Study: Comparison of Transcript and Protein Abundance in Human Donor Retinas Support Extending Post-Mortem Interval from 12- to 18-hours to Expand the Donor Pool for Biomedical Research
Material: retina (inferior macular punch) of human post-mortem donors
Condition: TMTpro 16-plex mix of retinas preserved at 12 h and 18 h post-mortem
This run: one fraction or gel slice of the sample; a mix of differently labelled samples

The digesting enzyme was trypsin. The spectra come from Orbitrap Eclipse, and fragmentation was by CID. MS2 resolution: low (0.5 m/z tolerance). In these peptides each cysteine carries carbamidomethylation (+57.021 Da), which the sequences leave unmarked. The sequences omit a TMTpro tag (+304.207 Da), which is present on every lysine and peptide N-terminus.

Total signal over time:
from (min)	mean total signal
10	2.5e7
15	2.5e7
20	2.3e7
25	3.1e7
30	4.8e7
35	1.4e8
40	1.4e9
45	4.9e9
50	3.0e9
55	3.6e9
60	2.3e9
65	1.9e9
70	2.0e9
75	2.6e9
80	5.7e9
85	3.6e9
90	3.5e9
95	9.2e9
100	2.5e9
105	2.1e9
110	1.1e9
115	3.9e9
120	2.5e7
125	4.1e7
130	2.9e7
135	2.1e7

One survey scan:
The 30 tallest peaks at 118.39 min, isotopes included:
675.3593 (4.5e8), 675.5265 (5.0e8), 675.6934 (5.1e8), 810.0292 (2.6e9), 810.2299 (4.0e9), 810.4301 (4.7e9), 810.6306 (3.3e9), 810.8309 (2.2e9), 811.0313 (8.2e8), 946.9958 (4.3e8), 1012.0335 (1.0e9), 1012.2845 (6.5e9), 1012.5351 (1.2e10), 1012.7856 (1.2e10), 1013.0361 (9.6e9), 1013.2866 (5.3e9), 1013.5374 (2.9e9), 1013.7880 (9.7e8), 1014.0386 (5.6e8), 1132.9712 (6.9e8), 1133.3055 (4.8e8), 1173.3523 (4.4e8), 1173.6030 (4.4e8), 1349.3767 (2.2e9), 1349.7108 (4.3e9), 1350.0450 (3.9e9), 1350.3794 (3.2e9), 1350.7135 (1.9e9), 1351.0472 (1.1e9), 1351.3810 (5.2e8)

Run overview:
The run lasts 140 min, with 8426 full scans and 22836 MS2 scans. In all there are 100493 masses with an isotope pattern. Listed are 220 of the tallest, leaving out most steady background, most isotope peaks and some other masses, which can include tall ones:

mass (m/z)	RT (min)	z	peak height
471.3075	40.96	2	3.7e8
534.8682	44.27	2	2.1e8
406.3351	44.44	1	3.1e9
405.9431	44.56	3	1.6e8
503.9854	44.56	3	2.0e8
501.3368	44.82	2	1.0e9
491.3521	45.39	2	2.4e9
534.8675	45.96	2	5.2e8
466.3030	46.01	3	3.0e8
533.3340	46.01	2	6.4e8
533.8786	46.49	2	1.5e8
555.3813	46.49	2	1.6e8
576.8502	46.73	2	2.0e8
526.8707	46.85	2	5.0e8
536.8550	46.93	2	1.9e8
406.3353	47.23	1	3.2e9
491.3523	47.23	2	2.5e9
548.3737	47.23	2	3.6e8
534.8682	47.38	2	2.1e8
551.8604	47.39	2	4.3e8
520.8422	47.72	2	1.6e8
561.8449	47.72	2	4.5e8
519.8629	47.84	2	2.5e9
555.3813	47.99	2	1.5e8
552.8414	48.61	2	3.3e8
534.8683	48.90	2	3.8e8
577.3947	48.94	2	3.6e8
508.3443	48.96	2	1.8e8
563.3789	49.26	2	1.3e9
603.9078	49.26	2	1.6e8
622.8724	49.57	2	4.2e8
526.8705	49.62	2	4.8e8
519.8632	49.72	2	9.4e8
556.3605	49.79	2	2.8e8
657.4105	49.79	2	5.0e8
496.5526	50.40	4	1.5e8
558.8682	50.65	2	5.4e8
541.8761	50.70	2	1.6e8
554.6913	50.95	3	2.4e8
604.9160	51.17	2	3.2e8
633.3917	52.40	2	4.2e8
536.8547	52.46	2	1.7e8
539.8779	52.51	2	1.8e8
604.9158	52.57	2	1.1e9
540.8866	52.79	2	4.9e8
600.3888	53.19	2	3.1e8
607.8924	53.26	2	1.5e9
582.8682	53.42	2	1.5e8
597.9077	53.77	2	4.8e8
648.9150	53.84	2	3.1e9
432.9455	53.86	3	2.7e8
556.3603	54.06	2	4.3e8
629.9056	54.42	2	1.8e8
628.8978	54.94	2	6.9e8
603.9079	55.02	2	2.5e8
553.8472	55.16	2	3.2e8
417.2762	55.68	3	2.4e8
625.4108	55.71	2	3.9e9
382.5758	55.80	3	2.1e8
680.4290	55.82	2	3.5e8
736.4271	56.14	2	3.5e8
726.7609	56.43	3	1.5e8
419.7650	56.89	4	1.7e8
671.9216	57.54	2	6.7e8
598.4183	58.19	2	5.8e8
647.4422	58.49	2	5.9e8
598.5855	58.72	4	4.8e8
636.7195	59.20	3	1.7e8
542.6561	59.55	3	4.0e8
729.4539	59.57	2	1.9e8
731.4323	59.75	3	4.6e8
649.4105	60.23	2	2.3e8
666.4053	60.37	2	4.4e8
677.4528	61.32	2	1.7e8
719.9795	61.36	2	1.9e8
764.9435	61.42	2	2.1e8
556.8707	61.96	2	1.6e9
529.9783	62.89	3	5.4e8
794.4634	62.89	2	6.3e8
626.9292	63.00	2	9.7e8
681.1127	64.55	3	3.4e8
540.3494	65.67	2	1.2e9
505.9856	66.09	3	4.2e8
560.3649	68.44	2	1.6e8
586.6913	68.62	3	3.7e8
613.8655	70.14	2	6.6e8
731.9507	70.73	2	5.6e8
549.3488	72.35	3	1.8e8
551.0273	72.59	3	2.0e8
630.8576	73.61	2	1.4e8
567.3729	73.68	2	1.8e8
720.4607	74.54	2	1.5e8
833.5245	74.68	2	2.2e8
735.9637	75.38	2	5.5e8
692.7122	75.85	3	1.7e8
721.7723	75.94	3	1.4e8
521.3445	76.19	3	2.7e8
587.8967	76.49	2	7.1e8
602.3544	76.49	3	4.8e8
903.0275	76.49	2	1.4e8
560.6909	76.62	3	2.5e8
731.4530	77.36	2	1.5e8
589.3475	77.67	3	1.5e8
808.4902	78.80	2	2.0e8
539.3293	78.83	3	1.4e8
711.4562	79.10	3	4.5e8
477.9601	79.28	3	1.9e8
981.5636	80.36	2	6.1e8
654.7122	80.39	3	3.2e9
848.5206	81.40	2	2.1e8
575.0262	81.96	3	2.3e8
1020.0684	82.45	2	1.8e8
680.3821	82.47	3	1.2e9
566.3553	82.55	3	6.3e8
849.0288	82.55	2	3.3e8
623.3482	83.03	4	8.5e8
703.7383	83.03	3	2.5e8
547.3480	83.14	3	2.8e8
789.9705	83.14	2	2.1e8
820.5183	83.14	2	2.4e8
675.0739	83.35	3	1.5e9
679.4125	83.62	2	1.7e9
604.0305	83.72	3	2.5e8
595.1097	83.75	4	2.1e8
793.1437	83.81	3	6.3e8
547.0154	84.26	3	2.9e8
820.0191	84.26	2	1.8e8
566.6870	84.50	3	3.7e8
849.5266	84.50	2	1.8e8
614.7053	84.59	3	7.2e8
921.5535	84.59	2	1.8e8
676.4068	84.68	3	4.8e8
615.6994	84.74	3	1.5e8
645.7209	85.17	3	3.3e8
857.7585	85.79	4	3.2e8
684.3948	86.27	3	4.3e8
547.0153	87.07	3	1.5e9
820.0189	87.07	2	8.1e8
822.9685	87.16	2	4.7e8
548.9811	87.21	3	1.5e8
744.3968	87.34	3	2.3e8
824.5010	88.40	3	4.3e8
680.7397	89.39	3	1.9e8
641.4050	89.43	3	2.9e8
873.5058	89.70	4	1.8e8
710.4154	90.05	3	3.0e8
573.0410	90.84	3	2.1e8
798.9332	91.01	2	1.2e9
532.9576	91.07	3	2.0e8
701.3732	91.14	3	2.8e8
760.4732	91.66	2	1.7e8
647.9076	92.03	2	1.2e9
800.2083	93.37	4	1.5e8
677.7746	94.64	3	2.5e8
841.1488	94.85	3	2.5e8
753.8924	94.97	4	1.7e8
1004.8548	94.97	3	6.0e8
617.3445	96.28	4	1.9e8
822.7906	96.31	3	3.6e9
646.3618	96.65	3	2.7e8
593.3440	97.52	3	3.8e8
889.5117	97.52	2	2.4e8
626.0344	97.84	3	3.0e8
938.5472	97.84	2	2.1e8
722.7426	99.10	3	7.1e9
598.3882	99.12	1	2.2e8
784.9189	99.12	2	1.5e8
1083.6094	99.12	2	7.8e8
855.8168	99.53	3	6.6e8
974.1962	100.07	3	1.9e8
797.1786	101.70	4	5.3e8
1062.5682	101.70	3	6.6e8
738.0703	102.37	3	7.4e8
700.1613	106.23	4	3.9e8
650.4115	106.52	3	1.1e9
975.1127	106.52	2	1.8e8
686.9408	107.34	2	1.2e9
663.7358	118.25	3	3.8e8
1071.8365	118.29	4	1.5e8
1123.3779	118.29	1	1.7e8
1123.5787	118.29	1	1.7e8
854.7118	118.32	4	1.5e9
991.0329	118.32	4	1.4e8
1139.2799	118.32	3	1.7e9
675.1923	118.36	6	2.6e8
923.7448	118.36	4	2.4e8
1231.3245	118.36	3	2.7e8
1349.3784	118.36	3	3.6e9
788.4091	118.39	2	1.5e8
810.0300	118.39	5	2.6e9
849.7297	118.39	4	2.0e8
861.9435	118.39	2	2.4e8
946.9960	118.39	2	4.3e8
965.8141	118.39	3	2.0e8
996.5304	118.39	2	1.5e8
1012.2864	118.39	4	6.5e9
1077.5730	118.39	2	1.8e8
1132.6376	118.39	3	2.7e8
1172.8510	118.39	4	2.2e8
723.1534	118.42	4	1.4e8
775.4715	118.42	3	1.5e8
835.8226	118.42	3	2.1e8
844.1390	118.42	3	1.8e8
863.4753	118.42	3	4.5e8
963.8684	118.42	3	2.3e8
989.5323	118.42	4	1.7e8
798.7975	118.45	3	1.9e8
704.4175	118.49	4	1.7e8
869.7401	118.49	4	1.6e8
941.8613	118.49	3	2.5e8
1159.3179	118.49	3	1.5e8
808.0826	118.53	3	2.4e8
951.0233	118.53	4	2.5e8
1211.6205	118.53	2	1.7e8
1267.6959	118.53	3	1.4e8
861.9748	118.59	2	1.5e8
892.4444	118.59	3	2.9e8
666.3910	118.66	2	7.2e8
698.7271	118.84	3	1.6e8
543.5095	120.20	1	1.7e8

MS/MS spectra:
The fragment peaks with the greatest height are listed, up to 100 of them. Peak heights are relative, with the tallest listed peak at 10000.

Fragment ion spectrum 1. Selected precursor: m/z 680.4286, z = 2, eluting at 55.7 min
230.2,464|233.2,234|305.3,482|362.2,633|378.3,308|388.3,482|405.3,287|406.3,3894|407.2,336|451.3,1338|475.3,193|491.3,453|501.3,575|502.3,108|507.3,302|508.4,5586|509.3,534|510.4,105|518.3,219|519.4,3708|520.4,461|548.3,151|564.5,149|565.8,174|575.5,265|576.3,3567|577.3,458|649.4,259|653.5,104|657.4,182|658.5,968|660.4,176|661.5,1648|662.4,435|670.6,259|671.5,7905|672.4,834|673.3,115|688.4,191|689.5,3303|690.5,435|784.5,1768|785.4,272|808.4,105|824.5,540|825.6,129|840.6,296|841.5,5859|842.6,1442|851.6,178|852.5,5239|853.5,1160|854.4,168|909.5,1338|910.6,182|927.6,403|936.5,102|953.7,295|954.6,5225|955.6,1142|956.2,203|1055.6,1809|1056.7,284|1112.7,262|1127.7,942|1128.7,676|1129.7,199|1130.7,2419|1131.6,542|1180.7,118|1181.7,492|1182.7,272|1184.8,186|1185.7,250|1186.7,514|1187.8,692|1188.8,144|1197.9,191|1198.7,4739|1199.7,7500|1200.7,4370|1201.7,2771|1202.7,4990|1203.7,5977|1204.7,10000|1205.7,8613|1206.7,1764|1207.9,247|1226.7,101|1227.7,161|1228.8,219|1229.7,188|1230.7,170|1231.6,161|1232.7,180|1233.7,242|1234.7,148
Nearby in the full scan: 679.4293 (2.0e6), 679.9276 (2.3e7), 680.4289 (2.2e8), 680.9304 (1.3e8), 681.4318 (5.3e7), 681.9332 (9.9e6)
Peak assignments:
| m/z | ion |
|---|---|
| 378.3 | a1 |
| 406.3 | b1 |
| 407.2 | b1 isotope |
| 451.3 | y1 |
| 501.3 | b2-H2O |
| 502.3 | b2-H2O isotope |
| 508.4 | y2 |
| 509.3 | y2 isotope |
| 519.4 | b2 |
| 520.4 | b2 isotope |
| 576.3 | b3 |
| 577.3 | b3 isotope |
| 661.5 | a4 |
| 689.5 | b4 |
| 690.5 | b4 isotope |
| 784.5 | y4 |
| 785.4 | y4 isotope |
| 841.5 | y5 |
| 842.6 | y5 isotope |
| 852.5 | b5 |
| 853.5 | b5 isotope |
| 909.5 | b6 |
| 910.6 | b6 isotope |
| 954.6 | y6 |
| 955.6 | y6 isotope |
Proposed peptides:
- TLGLYGK	80%
- TLGIYGK	20%
The sequence fits with Ile and with Leu.
Protein: Glutathione S-transferase P (GSTP1, P09211) (or a close relative)

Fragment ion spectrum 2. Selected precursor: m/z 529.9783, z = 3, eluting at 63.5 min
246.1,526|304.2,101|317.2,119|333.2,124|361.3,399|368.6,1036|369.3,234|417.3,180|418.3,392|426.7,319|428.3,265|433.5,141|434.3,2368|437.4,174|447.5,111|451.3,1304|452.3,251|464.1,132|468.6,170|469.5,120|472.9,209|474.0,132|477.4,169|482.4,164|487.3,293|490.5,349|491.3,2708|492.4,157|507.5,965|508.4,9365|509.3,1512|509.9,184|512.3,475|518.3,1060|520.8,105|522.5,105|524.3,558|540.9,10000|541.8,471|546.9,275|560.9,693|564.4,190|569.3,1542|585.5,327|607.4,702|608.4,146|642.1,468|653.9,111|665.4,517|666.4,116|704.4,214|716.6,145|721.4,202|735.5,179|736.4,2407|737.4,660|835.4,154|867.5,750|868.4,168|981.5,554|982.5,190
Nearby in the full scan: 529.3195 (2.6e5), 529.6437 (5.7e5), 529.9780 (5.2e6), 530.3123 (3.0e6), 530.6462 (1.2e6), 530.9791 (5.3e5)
Peak assignments:
| m/z | ion |
|---|---|
| 361.3 | y4++ |
| 368.6 | b4++ |
| 426.7 | y5++ |
| 434.3 | b5++ |
| 451.3 | y1 |
| 452.3 | y1 isotope |
| 491.3 | b6++ or y2-NH3 |
| 508.4 | y2 |
| 509.3 | y2 isotope |
| 518.3 | b2 |
| 540.9 | b7++ |
| 569.3 | b8++ |
| 607.4 | y3 |
| 608.4 | y3 isotope |
| 665.4 | b3 |
| 666.4 | b3 isotope |
| 704.4 | y4-NH3 |
| 721.4 | y4 |
| 736.4 | b4 |
| 737.4 | b4 isotope |
| 867.5 | b5 |
| 868.4 | b5 isotope |
| 981.5 | b6 |
| 982.5 | b6 isotope |
Proposed peptides:
- VNFAMNVGK	99%
Protein: Pyruvate kinase PKM (PKM, P14618)

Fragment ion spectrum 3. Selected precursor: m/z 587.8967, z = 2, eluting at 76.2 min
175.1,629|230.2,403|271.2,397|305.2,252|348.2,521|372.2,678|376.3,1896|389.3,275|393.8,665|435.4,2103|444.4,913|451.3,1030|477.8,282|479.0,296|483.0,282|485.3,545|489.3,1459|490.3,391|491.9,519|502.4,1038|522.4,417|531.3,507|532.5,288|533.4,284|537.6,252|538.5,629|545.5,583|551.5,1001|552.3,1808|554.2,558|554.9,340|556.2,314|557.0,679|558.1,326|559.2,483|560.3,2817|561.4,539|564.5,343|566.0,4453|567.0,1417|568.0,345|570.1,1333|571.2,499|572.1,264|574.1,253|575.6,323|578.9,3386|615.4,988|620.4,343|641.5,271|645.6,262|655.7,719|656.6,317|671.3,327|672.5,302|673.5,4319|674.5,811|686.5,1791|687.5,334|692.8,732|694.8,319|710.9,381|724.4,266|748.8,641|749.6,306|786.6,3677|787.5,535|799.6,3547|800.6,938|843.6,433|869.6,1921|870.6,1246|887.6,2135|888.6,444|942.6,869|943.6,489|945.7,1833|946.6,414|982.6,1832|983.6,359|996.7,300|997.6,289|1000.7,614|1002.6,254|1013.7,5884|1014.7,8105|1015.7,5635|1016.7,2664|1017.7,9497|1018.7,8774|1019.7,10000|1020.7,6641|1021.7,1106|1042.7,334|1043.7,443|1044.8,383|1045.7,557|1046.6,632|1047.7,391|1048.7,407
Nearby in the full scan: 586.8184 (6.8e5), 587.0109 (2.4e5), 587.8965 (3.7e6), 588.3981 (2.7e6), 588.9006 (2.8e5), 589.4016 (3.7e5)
Peak assignments:
| m/z | ion |
|---|---|
| 175.1 | y1 |
| 271.2 | y2-NH3 |
| 348.2 | a1 |
| 372.2 | y3-NH3 |
| 376.3 | b1 |
| 389.3 | y3 |
| 485.3 | y4-NH3 |
| 489.3 | b2 |
| 490.3 | b2 isotope |
| 502.4 | y4 |
| 560.3 | b3 |
| 561.4 | b3 isotope |
| 578.9 | precursor-H2O++ |
| 615.4 | y5 |
| 673.5 | b4 |
| 674.5 | b4 isotope |
| 686.5 | y6 |
| 687.5 | y6 isotope |
| 786.6 | b5 |
| 787.5 | b5 isotope |
| 799.6 | y7 |
| 800.6 | y7 isotope |
| 869.6 | b6-H2O |
| 870.6 | b6-H2O isotope |
| 887.6 | b6 |
| 888.6 | b6 isotope |
| 982.6 | b7-H2O |
| 983.6 | b7-H2O isotope |
| 1000.7 | b7 |
Proposed peptides:
- ALAILTLR	99%
Protein: Retinol-binding protein 3 (RBP3, P10745)

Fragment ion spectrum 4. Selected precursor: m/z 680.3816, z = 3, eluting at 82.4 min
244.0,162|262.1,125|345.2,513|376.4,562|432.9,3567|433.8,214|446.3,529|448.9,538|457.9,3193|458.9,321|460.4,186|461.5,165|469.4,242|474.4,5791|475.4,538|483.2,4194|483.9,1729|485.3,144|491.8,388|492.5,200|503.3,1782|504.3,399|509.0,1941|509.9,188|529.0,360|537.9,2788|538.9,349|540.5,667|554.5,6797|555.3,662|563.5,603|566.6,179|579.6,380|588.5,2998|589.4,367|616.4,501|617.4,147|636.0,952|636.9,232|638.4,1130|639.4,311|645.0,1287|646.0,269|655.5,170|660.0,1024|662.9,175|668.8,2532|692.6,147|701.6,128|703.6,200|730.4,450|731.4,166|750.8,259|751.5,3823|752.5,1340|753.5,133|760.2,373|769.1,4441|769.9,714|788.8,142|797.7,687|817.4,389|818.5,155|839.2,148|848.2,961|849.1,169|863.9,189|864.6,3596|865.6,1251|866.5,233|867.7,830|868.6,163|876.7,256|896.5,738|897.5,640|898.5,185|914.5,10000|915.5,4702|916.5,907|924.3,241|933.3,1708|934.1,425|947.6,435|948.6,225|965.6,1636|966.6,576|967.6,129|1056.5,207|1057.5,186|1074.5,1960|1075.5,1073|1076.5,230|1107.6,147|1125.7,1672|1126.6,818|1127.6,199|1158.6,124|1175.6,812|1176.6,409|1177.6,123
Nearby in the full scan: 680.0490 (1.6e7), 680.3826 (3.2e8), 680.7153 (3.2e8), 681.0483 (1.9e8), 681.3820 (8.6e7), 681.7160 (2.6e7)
Peak assignments:
| m/z | ion |
|---|---|
| 345.2 | y3 |
| 432.9 | b5++ |
| 446.3 | y4 |
| 457.9 | y9++ |
| 503.3 | y5 |
| 504.3 | y5 isotope |
| 537.9 | y10++ |
| 588.5 | y11++ |
| 616.4 | y6 |
| 617.4 | y6 isotope |
| 636.0 | y12-H2O++ |
| 638.4 | b3 |
| 639.4 | b3 isotope |
| 645.0 | y12++ |
| 730.4 | y7 |
| 731.4 | y7 isotope |
| 751.5 | b4 |
| 752.5 | b4 isotope |
| 769.1 | b11++ |
| 817.4 | y8 |
| 818.5 | y8 isotope |
| 848.2 | b13++ |
| 864.6 | b5 |
| 865.6 | b5 isotope |
| 867.7 | b14-H2O++ |
| 896.5 | y9-H2O |
| 914.5 | y9 |
| 915.5 | y9 isotope |
| 933.3 | b15++ |
| 947.6 | b6-H2O |
| 948.6 | b6-H2O isotope |
| 965.6 | b6 |
| 966.6 | b6 isotope |
| 1056.5 | y10-H2O |
| 1074.5 | y10 |
| 1075.5 | y10 isotope |
| 1125.7 | b7 |
| 1126.6 | b7 isotope |
| 1175.6 | y11 |
| 1176.6 | y11 isotope |
Proposed peptides:
- LGYILTCPSNLGTGLR	99%
Protein: Creatine kinase B-type (CKB, P12277) (or a close relative)

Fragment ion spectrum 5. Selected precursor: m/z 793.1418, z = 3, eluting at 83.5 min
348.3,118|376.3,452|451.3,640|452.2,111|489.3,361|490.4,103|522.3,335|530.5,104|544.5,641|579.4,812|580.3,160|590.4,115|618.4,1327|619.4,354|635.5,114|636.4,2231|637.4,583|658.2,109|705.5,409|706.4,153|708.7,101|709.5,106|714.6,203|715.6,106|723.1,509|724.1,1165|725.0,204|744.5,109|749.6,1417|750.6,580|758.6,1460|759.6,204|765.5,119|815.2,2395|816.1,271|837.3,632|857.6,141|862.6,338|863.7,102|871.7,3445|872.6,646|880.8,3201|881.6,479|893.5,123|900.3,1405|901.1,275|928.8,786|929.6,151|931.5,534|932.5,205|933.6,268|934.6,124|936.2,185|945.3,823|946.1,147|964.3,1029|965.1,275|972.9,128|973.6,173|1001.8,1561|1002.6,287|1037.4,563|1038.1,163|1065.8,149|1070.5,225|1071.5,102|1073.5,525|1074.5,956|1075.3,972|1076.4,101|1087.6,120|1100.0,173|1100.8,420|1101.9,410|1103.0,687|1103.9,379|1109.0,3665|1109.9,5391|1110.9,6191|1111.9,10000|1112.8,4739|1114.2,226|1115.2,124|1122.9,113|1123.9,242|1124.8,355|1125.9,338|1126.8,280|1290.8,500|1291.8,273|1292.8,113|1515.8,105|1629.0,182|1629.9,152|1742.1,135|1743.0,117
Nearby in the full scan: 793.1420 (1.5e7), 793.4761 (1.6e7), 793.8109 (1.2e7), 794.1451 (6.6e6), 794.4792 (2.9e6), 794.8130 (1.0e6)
Peak assignments:
| m/z | ion |
|---|---|
| 376.3 | b1 |
| 451.3 | y1 |
| 452.2 | y1 isotope |
| 489.3 | b2 |
| 490.4 | b2 isotope |
| 522.3 | y2 |
| 544.5 | b7++ |
| 579.4 | y3 |
| 580.3 | y3 isotope |
| 618.4 | b3 |
| 636.4 | y4 |
| 637.4 | y4 isotope |
| 705.5 | b4 |
| 706.4 | b4 isotope |
| 723.1 | b10++ |
| 724.1 | y11++ |
| 749.6 | y5 or b11-H2O++ |
| 758.6 | b11++ |
| 815.2 | b12++ |
| 837.3 | y13++ |
| 862.6 | y6 |
| 863.7 | y6 isotope |
| 871.7 | b13++ |
| 880.8 | y14++ |
| 900.3 | b14++ |
| 928.8 | b15++ |
| 931.5 | b6 |
| 932.5 | b6 isotope |
| 933.6 | y7 |
| 934.6 | y7 isotope |
| 945.3 | y15++ |
| 964.3 | b16++ |
| 1001.8 | y16++ |
| 1070.5 | b7-NH3 |
| 1071.5 | b7-NH3 isotope |
| 1290.8 | y10 |
| 1291.8 | y10 isotope |
| 1629.0 | b12 |
| 1629.9 | b12 isotope |
Proposed peptides:
- ALESPERPFLAILGGAK	99%
Protein: Phosphoglycerate kinase 1 (PGK1, P00558)

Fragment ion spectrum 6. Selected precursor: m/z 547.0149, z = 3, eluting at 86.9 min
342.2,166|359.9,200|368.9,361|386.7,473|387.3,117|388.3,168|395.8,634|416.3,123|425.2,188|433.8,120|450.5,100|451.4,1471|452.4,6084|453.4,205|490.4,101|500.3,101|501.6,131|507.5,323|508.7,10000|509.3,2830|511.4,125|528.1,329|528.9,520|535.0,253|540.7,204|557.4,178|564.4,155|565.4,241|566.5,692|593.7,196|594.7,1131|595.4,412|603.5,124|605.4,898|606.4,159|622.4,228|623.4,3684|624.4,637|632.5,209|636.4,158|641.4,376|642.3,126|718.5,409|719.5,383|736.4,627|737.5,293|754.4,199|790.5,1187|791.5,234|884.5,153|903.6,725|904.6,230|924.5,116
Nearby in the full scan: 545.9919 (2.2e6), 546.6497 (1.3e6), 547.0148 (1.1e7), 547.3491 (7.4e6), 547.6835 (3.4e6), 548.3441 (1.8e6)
Peak assignments:
| m/z | ion |
|---|---|
| 368.9 | y4++ |
| 395.8 | b5++ |
| 451.4 | y1 |
| 452.4 | b6++ |
| 508.7 | b7++ |
| 566.5 | b8++ |
| 594.7 | b9++ |
| 605.4 | y3-H2O |
| 606.4 | y3-H2O isotope |
| 623.4 | y3 |
| 624.4 | y3 isotope |
| 632.5 | b3 |
| 718.5 | y4-H2O |
| 736.4 | y4 |
| 737.5 | y4 isotope |
| 790.5 | b5 |
| 791.5 | b5 isotope |
| 903.6 | b6 |
| 904.6 | b6 isotope |
Proposed peptides:
- LTLSALLDGK	50%
- LTLSALIDGK	50%
The sequence fits with Ile and with Leu.
Protein: Non-selective voltage-gated ion channel VDAC1 (VDAC1, P21796) (or a close relative)

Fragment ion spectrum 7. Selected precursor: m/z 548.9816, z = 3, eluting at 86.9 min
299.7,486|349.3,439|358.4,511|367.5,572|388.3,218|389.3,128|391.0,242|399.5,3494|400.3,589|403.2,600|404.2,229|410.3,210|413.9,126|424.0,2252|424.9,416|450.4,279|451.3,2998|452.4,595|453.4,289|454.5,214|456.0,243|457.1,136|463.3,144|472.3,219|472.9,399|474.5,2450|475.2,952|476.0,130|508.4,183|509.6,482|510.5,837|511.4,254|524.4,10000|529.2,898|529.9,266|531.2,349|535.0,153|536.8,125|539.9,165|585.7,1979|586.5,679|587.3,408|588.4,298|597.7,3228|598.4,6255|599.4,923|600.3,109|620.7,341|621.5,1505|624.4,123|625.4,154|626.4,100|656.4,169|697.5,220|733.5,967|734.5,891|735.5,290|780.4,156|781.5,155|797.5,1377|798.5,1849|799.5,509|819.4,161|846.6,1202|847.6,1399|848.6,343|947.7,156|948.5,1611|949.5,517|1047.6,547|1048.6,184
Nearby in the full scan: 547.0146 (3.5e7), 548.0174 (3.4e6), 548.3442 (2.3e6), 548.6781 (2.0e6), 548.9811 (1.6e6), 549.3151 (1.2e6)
Peak assignments:
| m/z | ion |
|---|---|
| 299.7 | y2++ |
| 349.3 | y3++ |
| 410.3 | b4++ |
| 451.3 | y1 |
| 475.2 | b5++ |
| 524.4 | b6++ |
| 597.7 | b7++ or y7++ |
| 598.4 | y2 |
| 599.4 | y2 isotope |
| 697.5 | y3 |
| 819.4 | b4 |
| 948.5 | b5 |
| 949.5 | b5 isotope |
| 1047.6 | b6 |
| 1048.6 | b6 isotope |
Proposed peptides:
- FGFYEVFK	99%
Protein: Solute carrier family 25 member 3 (SLC25A3, Q00325)

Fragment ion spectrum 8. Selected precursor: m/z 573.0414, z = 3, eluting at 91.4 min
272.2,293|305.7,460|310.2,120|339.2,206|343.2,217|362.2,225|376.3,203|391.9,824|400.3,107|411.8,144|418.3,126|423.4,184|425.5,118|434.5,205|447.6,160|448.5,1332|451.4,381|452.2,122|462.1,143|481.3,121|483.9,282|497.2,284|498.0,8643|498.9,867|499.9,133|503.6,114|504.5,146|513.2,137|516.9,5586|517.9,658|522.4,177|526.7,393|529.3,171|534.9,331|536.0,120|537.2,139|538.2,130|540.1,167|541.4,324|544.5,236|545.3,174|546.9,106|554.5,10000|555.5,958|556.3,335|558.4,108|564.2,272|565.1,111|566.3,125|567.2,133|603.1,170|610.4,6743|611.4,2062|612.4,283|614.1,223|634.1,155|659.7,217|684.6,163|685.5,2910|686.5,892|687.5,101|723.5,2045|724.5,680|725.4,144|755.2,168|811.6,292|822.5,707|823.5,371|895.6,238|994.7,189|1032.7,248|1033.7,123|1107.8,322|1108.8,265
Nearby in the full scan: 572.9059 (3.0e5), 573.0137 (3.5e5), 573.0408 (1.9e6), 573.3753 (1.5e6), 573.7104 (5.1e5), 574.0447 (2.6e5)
Peak assignments:
| m/z | ion |
|---|---|
| 272.2 | y2 |
| 305.7 | y5++ |
| 362.2 | y6++ |
| 376.3 | b1 |
| 391.9 | b5++ |
| 448.5 | b6++ |
| 498.0 | b7++ |
| 516.9 | y9++ |
| 544.5 | a3 |
| 554.5 | b8++ |
| 610.4 | y5 |
| 611.4 | y5 isotope |
| 685.5 | b4 |
| 686.5 | b4 isotope |
| 723.5 | y6 |
| 724.5 | y6 isotope |
| 822.5 | y7 |
| 823.5 | y7 isotope |
| 895.6 | b6 |
| 1032.7 | y9 |
| 1033.7 | y9 isotope |
| 1107.8 | b8 |
| 1108.8 | b8 isotope |
Proposed peptides:
- APVLPLVLPLQPR	99%
Protein: Rod outer segment membrane protein 1 (ROM1, Q03395)

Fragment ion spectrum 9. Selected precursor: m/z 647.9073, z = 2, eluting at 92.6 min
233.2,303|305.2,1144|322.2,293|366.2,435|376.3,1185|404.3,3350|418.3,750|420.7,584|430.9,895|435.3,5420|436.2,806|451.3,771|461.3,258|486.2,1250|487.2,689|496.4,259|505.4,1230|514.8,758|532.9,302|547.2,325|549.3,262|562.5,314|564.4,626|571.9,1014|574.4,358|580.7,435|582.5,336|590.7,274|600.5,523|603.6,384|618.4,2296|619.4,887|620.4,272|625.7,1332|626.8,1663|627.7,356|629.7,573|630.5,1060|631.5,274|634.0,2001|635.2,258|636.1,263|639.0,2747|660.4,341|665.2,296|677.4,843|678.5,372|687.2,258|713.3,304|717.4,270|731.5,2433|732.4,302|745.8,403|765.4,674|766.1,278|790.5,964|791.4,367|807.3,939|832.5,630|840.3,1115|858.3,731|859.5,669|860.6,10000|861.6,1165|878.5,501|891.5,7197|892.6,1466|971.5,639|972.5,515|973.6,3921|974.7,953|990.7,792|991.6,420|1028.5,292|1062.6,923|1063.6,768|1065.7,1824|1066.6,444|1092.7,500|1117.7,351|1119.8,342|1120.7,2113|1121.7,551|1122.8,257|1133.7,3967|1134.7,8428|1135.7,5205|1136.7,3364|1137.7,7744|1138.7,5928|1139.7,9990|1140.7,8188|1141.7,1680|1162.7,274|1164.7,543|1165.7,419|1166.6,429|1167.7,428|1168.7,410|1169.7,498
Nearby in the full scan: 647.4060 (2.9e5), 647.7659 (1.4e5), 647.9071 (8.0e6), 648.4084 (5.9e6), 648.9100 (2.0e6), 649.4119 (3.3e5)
Peak assignments:
| m/z | ion |
|---|---|
| 305.2 | y2-NH3 |
| 322.2 | y2 |
| 376.3 | a1 |
| 404.3 | b1 |
| 418.3 | y3-NH3 |
| 435.3 | y3 |
| 436.2 | y3 isotope |
| 505.4 | b2 |
| 564.4 | y4 |
| 600.5 | b3-H2O |
| 618.4 | b3 |
| 619.4 | b3 isotope |
| 639.0 | precursor-H2O++ |
| 660.4 | y5-NH3 |
| 677.4 | y5 |
| 678.5 | y5 isotope |
| 731.5 | b4 |
| 732.4 | b4 isotope |
| 790.5 | y6 |
| 791.4 | y6 isotope |
| 860.6 | b5 |
| 861.6 | b5 isotope |
| 891.5 | y7 |
| 892.6 | y7 isotope |
| 973.6 | b6 |
| 974.7 | b6 isotope |
| 1092.7 | a7 |
| 1120.7 | b7 |
| 1121.7 | b7 isotope |
Proposed peptides:
- VTILELFR	99%
Protein: Solute carrier family 2, facilitated glucose transporter member 1 (SLC2A1, P11166)

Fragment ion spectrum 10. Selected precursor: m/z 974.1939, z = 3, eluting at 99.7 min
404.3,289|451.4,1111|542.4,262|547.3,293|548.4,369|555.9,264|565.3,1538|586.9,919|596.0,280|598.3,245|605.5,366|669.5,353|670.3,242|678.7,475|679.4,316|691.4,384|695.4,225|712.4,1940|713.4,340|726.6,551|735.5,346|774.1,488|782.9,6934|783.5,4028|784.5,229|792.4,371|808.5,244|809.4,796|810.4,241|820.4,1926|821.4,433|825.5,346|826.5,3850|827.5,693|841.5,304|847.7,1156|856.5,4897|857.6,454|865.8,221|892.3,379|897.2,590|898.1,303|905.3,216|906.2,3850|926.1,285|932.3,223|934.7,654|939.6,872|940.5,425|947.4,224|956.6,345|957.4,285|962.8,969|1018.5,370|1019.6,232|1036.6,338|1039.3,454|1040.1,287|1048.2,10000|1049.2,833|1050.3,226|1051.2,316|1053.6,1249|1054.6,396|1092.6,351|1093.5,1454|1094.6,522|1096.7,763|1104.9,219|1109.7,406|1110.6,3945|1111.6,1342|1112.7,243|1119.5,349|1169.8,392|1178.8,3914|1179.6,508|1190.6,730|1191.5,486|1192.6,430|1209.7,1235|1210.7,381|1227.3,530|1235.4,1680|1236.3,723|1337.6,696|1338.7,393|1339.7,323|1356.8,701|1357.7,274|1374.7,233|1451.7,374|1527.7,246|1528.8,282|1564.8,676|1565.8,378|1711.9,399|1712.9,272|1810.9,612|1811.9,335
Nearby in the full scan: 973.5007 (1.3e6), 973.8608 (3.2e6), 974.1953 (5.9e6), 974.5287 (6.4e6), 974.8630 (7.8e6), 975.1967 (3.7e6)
Peak assignments:
| m/z | ion |
|---|---|
| 404.3 | b1 |
| 451.4 | y1 |
| 547.3 | y2-H2O |
| 548.4 | y2-NH3 |
| 565.3 | y2 |
| 669.5 | b10++ |
| 691.4 | b4 |
| 695.4 | y3-NH3 |
| 712.4 | y3 |
| 713.4 | y3 isotope |
| 735.5 | y10++ |
| 782.9 | b12++ |
| 808.5 | y4-H2O |
| 809.4 | y4-NH3 |
| 810.4 | y4-NH3 isotope |
| 820.4 | b5 |
| 821.4 | b5 isotope |
| 826.5 | y4 |
| 827.5 | y4 isotope |
| 847.7 | b13-H2O++ |
| 856.5 | b13++ |
| 906.2 | b14++ |
| 939.6 | y5 |
| 940.5 | y5 isotope |
| 1018.5 | b7 |
| 1019.6 | b7 isotope |
| 1036.6 | y6-NH3 |
| 1048.2 | b17++ |
| 1051.2 | y16++ |
| 1053.6 | y6 |
| 1054.6 | y6 isotope |
| 1092.6 | y7-H2O |
| 1093.5 | y7-NH3 |
| 1094.6 | y7-NH3 isotope |
| 1110.6 | y7 |
| 1111.6 | y7 isotope |
| 1119.5 | b8 |
| 1178.8 | b19++ |
| 1190.6 | b9 |
| 1191.5 | b9 isotope |
| 1209.7 | y8 |
| 1210.7 | y8 isotope |
| 1235.4 | b20++ |
| 1337.6 | b10 |
| 1338.7 | b10 isotope |
| 1356.8 | y9 |
| 1357.7 | y9 isotope |
| 1451.7 | b11 |
| 1564.8 | b12 |
| 1565.8 | b12 isotope |
| 1711.9 | b13 |
| 1712.9 | b13 isotope |
| 1810.9 | b14 |
| 1811.9 | b14 isotope |
Proposed peptides:
- VEGTEPTTAFNLFVGNLNFNK	99%
Protein: Nucleolin (NCL, P19338)

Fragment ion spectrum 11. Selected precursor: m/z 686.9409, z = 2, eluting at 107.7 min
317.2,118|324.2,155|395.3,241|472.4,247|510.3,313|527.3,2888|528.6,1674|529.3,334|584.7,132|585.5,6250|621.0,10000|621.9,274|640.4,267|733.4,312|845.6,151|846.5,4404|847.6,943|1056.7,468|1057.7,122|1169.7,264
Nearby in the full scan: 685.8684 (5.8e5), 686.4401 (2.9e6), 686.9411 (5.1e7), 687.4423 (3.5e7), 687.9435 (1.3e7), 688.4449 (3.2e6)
Peak assignments:
| m/z | ion |
|---|---|
| 317.2 | y3 |
| 510.3 | y5-NH3 |
| 527.3 | y5 |
| 640.4 | y6 |
| 733.4 | b4 |
| 846.5 | b5 |
| 847.6 | b5 isotope |
| 1056.7 | b7 |
| 1057.7 | b7 isotope |
| 1169.7 | b8 |
Proposed peptides:
- TLTLLPLLAN	90%
Protein: S-arrestin (SAG, P10523)

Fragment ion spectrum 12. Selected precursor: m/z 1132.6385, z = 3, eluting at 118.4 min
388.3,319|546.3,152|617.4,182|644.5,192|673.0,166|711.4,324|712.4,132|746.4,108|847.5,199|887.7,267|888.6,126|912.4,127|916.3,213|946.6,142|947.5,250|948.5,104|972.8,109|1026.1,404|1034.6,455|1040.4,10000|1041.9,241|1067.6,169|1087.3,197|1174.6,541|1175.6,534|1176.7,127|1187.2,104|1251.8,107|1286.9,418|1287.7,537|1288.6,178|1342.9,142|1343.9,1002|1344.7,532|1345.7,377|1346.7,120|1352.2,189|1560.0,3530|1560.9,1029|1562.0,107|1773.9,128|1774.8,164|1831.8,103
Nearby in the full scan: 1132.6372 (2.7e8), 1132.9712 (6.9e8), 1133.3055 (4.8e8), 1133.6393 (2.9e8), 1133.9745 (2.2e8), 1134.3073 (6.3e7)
Peak assignments:
| m/z | ion |
|---|---|
| 711.4 | y3 |
| 712.4 | y3 isotope |
| 887.7 | b15++ |
| 916.3 | b16++ |
| 947.5 | b6 |
| 948.5 | b6 isotope |
| 1174.6 | b8 |
| 1286.9 | b23++ |
| 1773.9 | b15 |
| 1774.8 | b15 isotope |
Proposed peptides:
- TITDVINIGIGGSDLGPLMVTEALKPY	60%
Protein: Glucose-6-phosphate isomerase (GPI, P06744), if the peptide is right

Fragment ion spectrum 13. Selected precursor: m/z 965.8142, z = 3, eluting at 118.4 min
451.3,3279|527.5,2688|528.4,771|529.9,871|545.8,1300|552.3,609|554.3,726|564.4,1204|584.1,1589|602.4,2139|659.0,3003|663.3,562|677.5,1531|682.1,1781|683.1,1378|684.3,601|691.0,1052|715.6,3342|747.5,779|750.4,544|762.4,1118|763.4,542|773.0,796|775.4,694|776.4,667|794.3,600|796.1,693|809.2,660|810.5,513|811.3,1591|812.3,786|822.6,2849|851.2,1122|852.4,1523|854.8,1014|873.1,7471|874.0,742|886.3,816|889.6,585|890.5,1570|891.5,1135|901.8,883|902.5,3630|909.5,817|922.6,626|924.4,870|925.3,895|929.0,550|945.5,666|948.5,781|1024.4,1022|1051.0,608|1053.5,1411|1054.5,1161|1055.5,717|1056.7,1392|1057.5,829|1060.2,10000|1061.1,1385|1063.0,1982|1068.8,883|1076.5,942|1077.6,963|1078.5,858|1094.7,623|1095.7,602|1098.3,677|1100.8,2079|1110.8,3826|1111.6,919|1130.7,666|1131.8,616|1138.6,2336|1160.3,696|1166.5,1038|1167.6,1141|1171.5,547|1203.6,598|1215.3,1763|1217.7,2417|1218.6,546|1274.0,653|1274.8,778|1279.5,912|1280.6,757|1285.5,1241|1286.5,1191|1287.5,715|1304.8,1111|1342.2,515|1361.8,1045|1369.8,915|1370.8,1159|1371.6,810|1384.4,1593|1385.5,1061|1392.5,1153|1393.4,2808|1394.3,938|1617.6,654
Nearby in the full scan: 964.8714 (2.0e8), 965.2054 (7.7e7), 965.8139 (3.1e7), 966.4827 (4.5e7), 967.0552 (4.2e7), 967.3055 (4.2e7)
Peak assignments:
| m/z | ion |
|---|---|
| 554.3 | y4 |
| 663.3 | b3 |
| 747.5 | b10-H2O++ |
| 762.4 | b4 |
| 763.4 | b4 isotope |
| 794.3 | y6-NH3 |
| 811.3 | y6 |
| 812.3 | y6 isotope |
| 890.5 | b5 |
| 891.5 | b5 isotope |
| 924.4 | y7 |
| 1053.5 | b6 |
| 1054.5 | b6 isotope |
| 1138.6 | a7 |
| 1166.5 | b7 |
| 1167.6 | y19++ |
| 1171.5 | b17++ |
| 1279.5 | b8 |
| 1280.6 | b8 isotope |
| 1285.5 | y10 |
| 1286.5 | y10 isotope |
| 1384.4 | y11 |
| 1385.5 | y11 isotope |
Proposed peptides:
- EQTVQYILTMVDDMLQENHQR	90%
Protein: V-type proton ATPase subunit H (ATP6V1H, Q9UI12)

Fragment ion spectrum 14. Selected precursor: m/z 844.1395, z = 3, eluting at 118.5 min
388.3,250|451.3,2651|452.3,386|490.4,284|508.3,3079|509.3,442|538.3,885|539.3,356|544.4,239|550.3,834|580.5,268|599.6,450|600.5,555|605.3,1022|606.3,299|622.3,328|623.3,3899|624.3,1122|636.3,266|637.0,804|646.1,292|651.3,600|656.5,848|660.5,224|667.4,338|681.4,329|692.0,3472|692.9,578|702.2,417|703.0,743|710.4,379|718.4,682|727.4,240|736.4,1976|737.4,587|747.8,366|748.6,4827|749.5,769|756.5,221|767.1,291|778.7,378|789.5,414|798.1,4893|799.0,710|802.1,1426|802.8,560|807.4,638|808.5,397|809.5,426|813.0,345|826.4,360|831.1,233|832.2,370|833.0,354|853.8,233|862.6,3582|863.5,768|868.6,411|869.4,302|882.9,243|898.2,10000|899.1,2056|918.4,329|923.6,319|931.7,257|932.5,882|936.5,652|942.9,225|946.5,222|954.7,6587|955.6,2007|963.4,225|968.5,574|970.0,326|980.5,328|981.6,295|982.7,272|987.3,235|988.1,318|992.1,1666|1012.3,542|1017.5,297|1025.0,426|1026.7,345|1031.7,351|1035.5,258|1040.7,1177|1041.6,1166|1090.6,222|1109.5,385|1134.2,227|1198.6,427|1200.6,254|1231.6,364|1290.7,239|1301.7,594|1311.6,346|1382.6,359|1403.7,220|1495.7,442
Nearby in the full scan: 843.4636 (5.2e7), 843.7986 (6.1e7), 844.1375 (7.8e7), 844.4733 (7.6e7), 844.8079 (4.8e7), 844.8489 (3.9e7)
Peak assignments:
| m/z | ion |
|---|---|
| 451.3 | y1 |
| 452.3 | y1 isotope |
| 508.3 | y2 |
| 509.3 | y2 isotope |
| 605.3 | y3-H2O |
| 623.3 | y3 |
| 624.3 | y3 isotope |
| 656.5 | b10++ |
| 692.0 | b11++ |
| 736.4 | y4 |
| 737.4 | y4 isotope |
| 748.6 | b12++ |
| 798.1 | b13++ |
| 807.4 | y5 |
| 808.5 | y5 isotope |
| 862.6 | b14++ |
| 898.2 | b15++ |
| 936.5 | y6 |
| 954.7 | b16++ |
| 980.5 | b7 |
| 1035.5 | y7 |
| 1040.7 | b18++ |
| 1198.6 | b9 |
| 1311.6 | b10 |
| 1382.6 | b11 |
| 1403.7 | y11 |
| 1495.7 | b12 |
Proposed peptides:
- GPGTSFEFALAIVEALN(+0.98)GK	98%
Protein: Parkinson disease protein 7 (PARK7, Q99497)

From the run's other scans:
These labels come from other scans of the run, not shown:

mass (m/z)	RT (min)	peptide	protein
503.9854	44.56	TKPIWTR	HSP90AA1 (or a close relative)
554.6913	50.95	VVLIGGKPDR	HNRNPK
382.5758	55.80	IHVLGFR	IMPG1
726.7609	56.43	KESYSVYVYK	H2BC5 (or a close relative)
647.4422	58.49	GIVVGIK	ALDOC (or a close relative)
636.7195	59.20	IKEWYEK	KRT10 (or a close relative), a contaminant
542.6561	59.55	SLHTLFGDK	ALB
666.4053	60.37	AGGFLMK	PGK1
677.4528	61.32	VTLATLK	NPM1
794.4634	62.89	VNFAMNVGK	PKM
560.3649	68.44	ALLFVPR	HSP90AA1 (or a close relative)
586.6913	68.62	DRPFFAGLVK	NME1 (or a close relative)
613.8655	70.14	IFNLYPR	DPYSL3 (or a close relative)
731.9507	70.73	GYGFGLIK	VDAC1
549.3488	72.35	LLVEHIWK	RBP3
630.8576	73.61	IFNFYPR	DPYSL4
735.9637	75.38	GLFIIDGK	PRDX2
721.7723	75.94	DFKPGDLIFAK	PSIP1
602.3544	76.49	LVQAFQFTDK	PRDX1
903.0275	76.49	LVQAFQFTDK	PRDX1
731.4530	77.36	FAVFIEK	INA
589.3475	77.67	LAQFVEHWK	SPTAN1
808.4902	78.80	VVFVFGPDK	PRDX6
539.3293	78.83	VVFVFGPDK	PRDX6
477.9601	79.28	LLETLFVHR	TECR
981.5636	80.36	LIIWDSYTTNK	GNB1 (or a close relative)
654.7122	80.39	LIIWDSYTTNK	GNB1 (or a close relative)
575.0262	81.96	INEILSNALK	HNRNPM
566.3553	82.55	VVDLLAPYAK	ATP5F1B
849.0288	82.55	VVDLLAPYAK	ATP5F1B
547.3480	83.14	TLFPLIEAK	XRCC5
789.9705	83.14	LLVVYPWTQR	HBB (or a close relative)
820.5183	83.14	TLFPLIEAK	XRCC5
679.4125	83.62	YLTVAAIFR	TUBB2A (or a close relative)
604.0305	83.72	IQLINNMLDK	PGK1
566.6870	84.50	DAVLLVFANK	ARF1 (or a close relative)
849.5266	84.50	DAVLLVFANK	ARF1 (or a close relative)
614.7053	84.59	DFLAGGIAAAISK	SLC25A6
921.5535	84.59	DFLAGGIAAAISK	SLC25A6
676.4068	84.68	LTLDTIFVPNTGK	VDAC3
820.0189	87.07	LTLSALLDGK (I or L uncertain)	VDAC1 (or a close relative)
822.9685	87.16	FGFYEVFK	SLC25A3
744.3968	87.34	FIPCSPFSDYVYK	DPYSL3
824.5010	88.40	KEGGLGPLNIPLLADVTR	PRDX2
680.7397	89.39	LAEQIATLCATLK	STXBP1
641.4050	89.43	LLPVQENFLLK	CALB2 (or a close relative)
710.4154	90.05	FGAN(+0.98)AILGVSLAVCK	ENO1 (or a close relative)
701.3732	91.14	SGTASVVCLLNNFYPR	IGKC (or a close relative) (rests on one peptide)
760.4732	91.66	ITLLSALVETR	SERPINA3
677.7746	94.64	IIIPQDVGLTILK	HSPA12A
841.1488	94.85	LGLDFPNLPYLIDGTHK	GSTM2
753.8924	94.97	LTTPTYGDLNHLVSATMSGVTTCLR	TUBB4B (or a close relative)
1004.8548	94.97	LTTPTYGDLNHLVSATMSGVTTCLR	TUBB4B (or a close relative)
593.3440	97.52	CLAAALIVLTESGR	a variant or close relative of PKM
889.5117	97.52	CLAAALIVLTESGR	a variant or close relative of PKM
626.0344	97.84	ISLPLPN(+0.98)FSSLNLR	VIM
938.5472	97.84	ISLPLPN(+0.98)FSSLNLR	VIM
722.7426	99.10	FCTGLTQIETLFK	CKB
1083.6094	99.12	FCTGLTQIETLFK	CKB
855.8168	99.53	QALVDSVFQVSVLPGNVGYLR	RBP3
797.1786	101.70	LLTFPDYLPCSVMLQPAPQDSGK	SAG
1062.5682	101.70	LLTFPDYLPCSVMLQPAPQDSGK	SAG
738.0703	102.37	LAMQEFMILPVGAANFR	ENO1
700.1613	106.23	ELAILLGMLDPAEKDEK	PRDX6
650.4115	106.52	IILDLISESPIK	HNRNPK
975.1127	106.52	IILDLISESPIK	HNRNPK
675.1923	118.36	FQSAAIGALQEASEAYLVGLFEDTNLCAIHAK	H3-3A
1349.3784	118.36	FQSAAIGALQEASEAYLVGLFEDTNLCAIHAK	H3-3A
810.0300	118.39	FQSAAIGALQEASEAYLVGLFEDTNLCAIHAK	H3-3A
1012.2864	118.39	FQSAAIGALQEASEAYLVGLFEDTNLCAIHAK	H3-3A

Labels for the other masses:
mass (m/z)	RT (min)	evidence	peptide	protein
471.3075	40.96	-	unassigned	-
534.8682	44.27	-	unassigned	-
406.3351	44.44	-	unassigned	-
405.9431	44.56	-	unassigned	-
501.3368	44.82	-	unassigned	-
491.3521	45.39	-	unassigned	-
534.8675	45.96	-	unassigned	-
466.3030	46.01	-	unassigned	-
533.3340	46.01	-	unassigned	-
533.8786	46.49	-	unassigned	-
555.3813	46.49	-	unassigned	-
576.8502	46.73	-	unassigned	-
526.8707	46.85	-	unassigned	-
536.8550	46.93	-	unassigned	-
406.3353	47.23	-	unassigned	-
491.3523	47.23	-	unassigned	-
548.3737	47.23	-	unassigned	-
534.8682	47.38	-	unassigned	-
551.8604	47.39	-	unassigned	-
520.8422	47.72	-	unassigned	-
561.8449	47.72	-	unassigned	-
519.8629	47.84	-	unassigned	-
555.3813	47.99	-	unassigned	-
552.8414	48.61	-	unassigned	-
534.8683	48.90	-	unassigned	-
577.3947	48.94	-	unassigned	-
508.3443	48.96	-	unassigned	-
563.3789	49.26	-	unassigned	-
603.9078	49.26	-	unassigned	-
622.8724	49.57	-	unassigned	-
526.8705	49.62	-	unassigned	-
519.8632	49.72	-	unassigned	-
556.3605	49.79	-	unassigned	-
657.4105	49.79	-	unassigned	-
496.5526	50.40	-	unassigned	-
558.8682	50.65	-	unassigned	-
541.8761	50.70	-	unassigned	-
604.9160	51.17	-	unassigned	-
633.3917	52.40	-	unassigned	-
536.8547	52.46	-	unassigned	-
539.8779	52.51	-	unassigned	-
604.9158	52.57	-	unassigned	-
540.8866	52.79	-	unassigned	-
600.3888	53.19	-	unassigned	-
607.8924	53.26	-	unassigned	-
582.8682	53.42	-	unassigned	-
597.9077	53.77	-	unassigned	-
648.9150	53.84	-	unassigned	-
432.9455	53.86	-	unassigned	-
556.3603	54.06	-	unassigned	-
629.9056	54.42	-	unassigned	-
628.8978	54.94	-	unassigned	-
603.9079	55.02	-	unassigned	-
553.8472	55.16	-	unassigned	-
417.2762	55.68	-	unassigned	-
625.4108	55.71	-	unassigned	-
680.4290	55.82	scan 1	TLGLYGK (I or L uncertain)	GSTP1 (or a close relative)
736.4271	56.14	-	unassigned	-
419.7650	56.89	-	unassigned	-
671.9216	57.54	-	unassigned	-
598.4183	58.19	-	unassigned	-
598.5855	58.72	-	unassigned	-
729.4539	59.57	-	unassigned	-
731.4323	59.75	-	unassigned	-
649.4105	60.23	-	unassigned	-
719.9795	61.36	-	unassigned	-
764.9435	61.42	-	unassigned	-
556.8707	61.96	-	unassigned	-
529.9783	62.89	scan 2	VNFAMNVGK	PKM
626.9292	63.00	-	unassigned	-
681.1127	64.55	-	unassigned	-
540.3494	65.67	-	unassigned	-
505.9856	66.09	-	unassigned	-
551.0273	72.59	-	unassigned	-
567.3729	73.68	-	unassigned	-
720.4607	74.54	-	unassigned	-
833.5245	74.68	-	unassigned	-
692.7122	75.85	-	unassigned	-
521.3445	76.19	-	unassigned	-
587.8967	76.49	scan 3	ALAILTLR	RBP3
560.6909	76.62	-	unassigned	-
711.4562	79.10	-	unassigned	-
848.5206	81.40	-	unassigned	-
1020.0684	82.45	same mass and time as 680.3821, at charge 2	LGYILTCPSNLGTGLR	CKB (or a close relative)
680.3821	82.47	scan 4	LGYILTCPSNLGTGLR	CKB (or a close relative)
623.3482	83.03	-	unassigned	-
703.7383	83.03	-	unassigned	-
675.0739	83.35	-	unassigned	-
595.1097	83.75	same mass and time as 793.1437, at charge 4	ALESPERPFLAILGGAK	PGK1
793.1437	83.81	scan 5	ALESPERPFLAILGGAK	PGK1
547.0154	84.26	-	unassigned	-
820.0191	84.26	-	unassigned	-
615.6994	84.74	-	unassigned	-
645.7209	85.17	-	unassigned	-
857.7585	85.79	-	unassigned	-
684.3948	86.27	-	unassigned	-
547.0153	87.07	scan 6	LTLSALLDGK (I or L uncertain)	VDAC1 (or a close relative)
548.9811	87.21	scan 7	FGFYEVFK	SLC25A3
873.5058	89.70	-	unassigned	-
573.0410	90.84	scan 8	APVLPLVLPLQPR	ROM1
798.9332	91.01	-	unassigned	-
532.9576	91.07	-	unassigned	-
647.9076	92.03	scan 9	VTILELFR	SLC2A1
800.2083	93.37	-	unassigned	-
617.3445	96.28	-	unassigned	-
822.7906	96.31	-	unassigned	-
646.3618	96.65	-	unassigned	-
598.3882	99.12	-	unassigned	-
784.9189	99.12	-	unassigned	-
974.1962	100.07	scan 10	VEGTEPTTAFNLFVGNLNFNK	NCL
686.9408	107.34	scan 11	TLTLLPLLAN	SAG
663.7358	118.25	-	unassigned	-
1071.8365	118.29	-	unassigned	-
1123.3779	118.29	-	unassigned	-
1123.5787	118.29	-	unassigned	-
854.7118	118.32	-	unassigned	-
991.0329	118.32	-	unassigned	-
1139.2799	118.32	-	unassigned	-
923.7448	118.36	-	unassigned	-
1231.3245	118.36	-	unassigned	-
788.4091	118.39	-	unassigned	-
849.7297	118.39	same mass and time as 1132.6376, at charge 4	TITDVINIGIGGSDLGPLMVTEALKPY (uncertain)	GPI, if the peptide is right
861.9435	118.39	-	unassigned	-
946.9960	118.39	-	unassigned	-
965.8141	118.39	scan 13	EQTVQYILTMVDDMLQENHQR	ATP6V1H
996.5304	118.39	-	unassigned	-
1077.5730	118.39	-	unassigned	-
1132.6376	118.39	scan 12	TITDVINIGIGGSDLGPLMVTEALKPY (uncertain)	GPI, if the peptide is right
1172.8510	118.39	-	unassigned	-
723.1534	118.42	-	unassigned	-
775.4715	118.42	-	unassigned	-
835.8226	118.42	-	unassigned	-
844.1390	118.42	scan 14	GPGTSFEFALAIVEALN(+0.98)GK	PARK7
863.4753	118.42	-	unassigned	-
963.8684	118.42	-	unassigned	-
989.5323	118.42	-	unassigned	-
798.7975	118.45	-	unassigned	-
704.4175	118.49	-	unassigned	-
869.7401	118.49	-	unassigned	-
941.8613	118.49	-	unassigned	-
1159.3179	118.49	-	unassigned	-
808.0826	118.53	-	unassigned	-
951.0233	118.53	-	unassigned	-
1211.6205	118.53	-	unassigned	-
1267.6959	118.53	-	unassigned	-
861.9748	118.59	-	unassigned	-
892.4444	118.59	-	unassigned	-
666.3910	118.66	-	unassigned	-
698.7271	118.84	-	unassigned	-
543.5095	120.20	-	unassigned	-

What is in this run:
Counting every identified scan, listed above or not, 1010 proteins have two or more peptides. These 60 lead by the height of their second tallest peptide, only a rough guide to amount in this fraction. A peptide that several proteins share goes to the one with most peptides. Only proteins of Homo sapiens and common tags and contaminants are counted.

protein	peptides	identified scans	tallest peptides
Creatine kinase B-type (CKB, P12277)	20	38	7.1e9 1.2e9 2.1e7
Retinol-binding protein 3 (RBP3, P10745)	24	65	7.1e8 6.6e8 1.8e8
S-arrestin (SAG, P10523)	26	53	1.2e9 6.6e8 2.7e7
Non-selective voltage-gated ion channel VDAC1 (VDAC1, P21796)	13	45	1.5e9 5.6e8 3.2e7
Phosphoglycerate kinase 1 (PGK1, P00558)	15	33	6.3e8 4.4e8 2.5e8
Peroxiredoxin-2 (PRDX2, P32119)	9	11	5.5e8 4.3e8 7.1e6
Pyruvate kinase PKM (PKM, P14618)	25	65	6.3e8 3.8e8 1.5e7
Nucleoside diphosphate kinase A (NME1, P15531)	9	15	5.7e8 3.7e8 6.2e7
Alpha-enolase (ENO1, P06733)	17	51	7.4e8 3.0e8 1.8e7
Dihydropyrimidinase-related protein 3 (DPYSL3, Q14195)	7	10	6.6e8 2.3e8 1.2e7
Peroxiredoxin-6 (PRDX6, P30041)	8	41	3.9e8 2.0e8 2.8e7
ADP-ribosylation factor 1 (ARF1, P84077) (or a close relative)	3	12	3.7e8 1.8e8 6.2e5
Heterogeneous nuclear ribonucleoprotein K (HNRNPK, P61978)	4	5	2.4e8 1.8e8 3.4e6
Heat shock protein HSP 90-alpha (HSP90AA1, P07900)	15	16	2.0e8 1.6e8 5.8e7
Hemoglobin subunit beta (HBB, P68871)	12	14	2.1e8 1.4e8 2.1e7
Calretinin (CALB2, P22676)	2	2	2.9e8 1.4e8
Heterogeneous nuclear ribonucleoprotein M (HNRNPM, P52272)	4	6	2.3e8 1.3e8 9.8e6
Fructose-bisphosphate aldolase C (ALDOC, P09972)	12	15	5.9e8 1.2e8 6.9e6
Tubulin beta-4B chain (TUBB4B, P68371)	32	62	6.0e8 1.1e8 7.4e7
Glycogen phosphorylase, brain form (PYGB, P11216)	7	9	1.2e8 1.0e8 6.9e6
Spectrin alpha chain, non-erythrocytic 1 (SPTAN1, Q13813)	14	19	1.5e8 9.9e7 2.2e7
Annexin A6 (ANXA6, P08133)	7	10	1.4e8 9.3e7 4.2e6
Triosephosphate isomerase (TPI1, P60174)	14	35	1.1e9 9.1e7 1.3e7
Albumin (ALB, P02768)	24	41	4.0e8 8.9e7 3.4e7
Solute carrier family 25 member 3 (SLC25A3, Q00325)	7	11	4.7e8 8.9e7 8.9e5
Histone H3.3 (H3-3A, P84243)	5	19	6.7e9 8.1e7 6.3e7
Neural cell adhesion molecule 1 (NCAM1, P13591)	5	7	2.7e8 8.1e7 6.7e6
Sodium/potassium-transporting ATPase subunit beta-1 (ATP1B1, P05026)	5	7	1.3e8 7.3e7 9.3e6
Interphotoreceptor matrix proteoglycan 1 (IMPG1, Q17R60)	7	9	2.1e8 6.8e7 1.6e6
Carbonic anhydrase 1 (CA1, P00915)	2	8	1.0e8 6.6e7
Alpha-internexin (INA, Q16352)	5	10	1.5e8 6.5e7 3.0e7
Arrestin-C (ARR3, P36575)	9	10	1.3e8 6.2e7 7.2e6
Histone H2B type 3-B (H2BC26, Q8N257) (or a close relative)	8	27	5.0e8 6.1e7 4.4e6
Tubulin alpha-1B chain (TUBA1B, P68363) (or a close relative)	30	43	7.6e7 5.6e7 3.5e7
X-ray repair cross-complementing protein 5 (XRCC5, P13010)	13	19	2.8e8 5.6e7 3.7e7
Ubiquitin-like modifier-activating enzyme 1 (UBA1, P22314)	11	15	5.3e7 5.1e7 3.5e7
Vesicle-fusing ATPase (NSF, P46459)	7	7	1.2e8 4.9e7 7.0e6
Protein-arginine deiminase type-2 (PADI2, Q9Y2J8)	2	3	5.6e7 4.8e7
Parkinson disease protein 7 (PARK7, Q99497)	10	13	1.8e8 4.6e7 1.8e7
Ubiquitin carboxyl-terminal hydrolase isozyme L1 (UCHL1, P09936)	3	10	5.9e7 4.6e7 5.6e5
Vimentin (VIM, P08670)	22	28	2.1e8 4.5e7 1.4e7
Spectrin beta chain, non-erythrocytic 1 (SPTBN1, Q01082)	6	8	7.0e7 4.5e7 5.0e6
Alcohol dehydrogenase class-3 (ADH5, P11766)	3	4	5.0e7 4.4e7 1.1e5
CLIP-associating protein 2 (CLASP2, O75122)	3	3	4.7e7 4.4e7 1.6e6
Small ribosomal subunit protein eS25 (RPS25, P62851)	2	2	6.9e7 4.4e7
AP-2 complex subunit beta (AP2B1, P63010)	8	10	5.7e7 4.3e7 2.3e7
Clathrin heavy chain 1 (CLTC, Q00610)	20	33	5.2e7 4.0e7 2.0e7
Guanine nucleotide-binding protein G(t) subunit alpha-1 (GNAT1, P11488)	6	29	1.3e8 4.0e7 5.4e6
Elongation factor 1-alpha 1 (EEF1A1, P68104) (or a close relative)	9	23	4.7e7 4.0e7 1.8e7
Glutathione S-transferase P (GSTP1, P09211)	6	8	3.5e8 4.0e7 1.5e7
Core histone macro-H2A.1 (MACROH2A1, O75367)	4	5	1.1e8 4.0e7 6.3e6
ATP-dependent 6-phosphofructokinase, liver type (PFKL, P17858)	6	12	7.1e7 3.8e7 5.0e6
ATP synthase F(1) complex subunit beta, mitochondrial (ATP5F1B, P06576)	7	13	6.3e8 3.7e7 1.1e7
Rhodopsin (RHO, P08100)	6	11	7.7e7 3.7e7 2.2e7
Stress-70 protein, mitochondrial (HSPA9, P38646)	4	11	9.1e7 3.7e7 1.2e6
26S proteasome non-ATPase regulatory subunit 2 (PSMD2, Q13200)	5	5	4.5e7 3.7e7 1.6e6
Cytoplasmic dynein 1 heavy chain 1 (DYNC1H1, Q14204)	24	26	1.1e8 3.6e7 3.5e7
Transitional endoplasmic reticulum ATPase (VCP, P55072)	8	11	6.1e7 3.6e7 2.9e7
ADP/ATP translocase 2 (SLC25A5, P05141)	8	20	4.9e7 3.5e7 4.2e6
Puromycin-sensitive aminopeptidase (NPEPPS, P55786)	7	7	8.1e7 3.5e7 1.1e7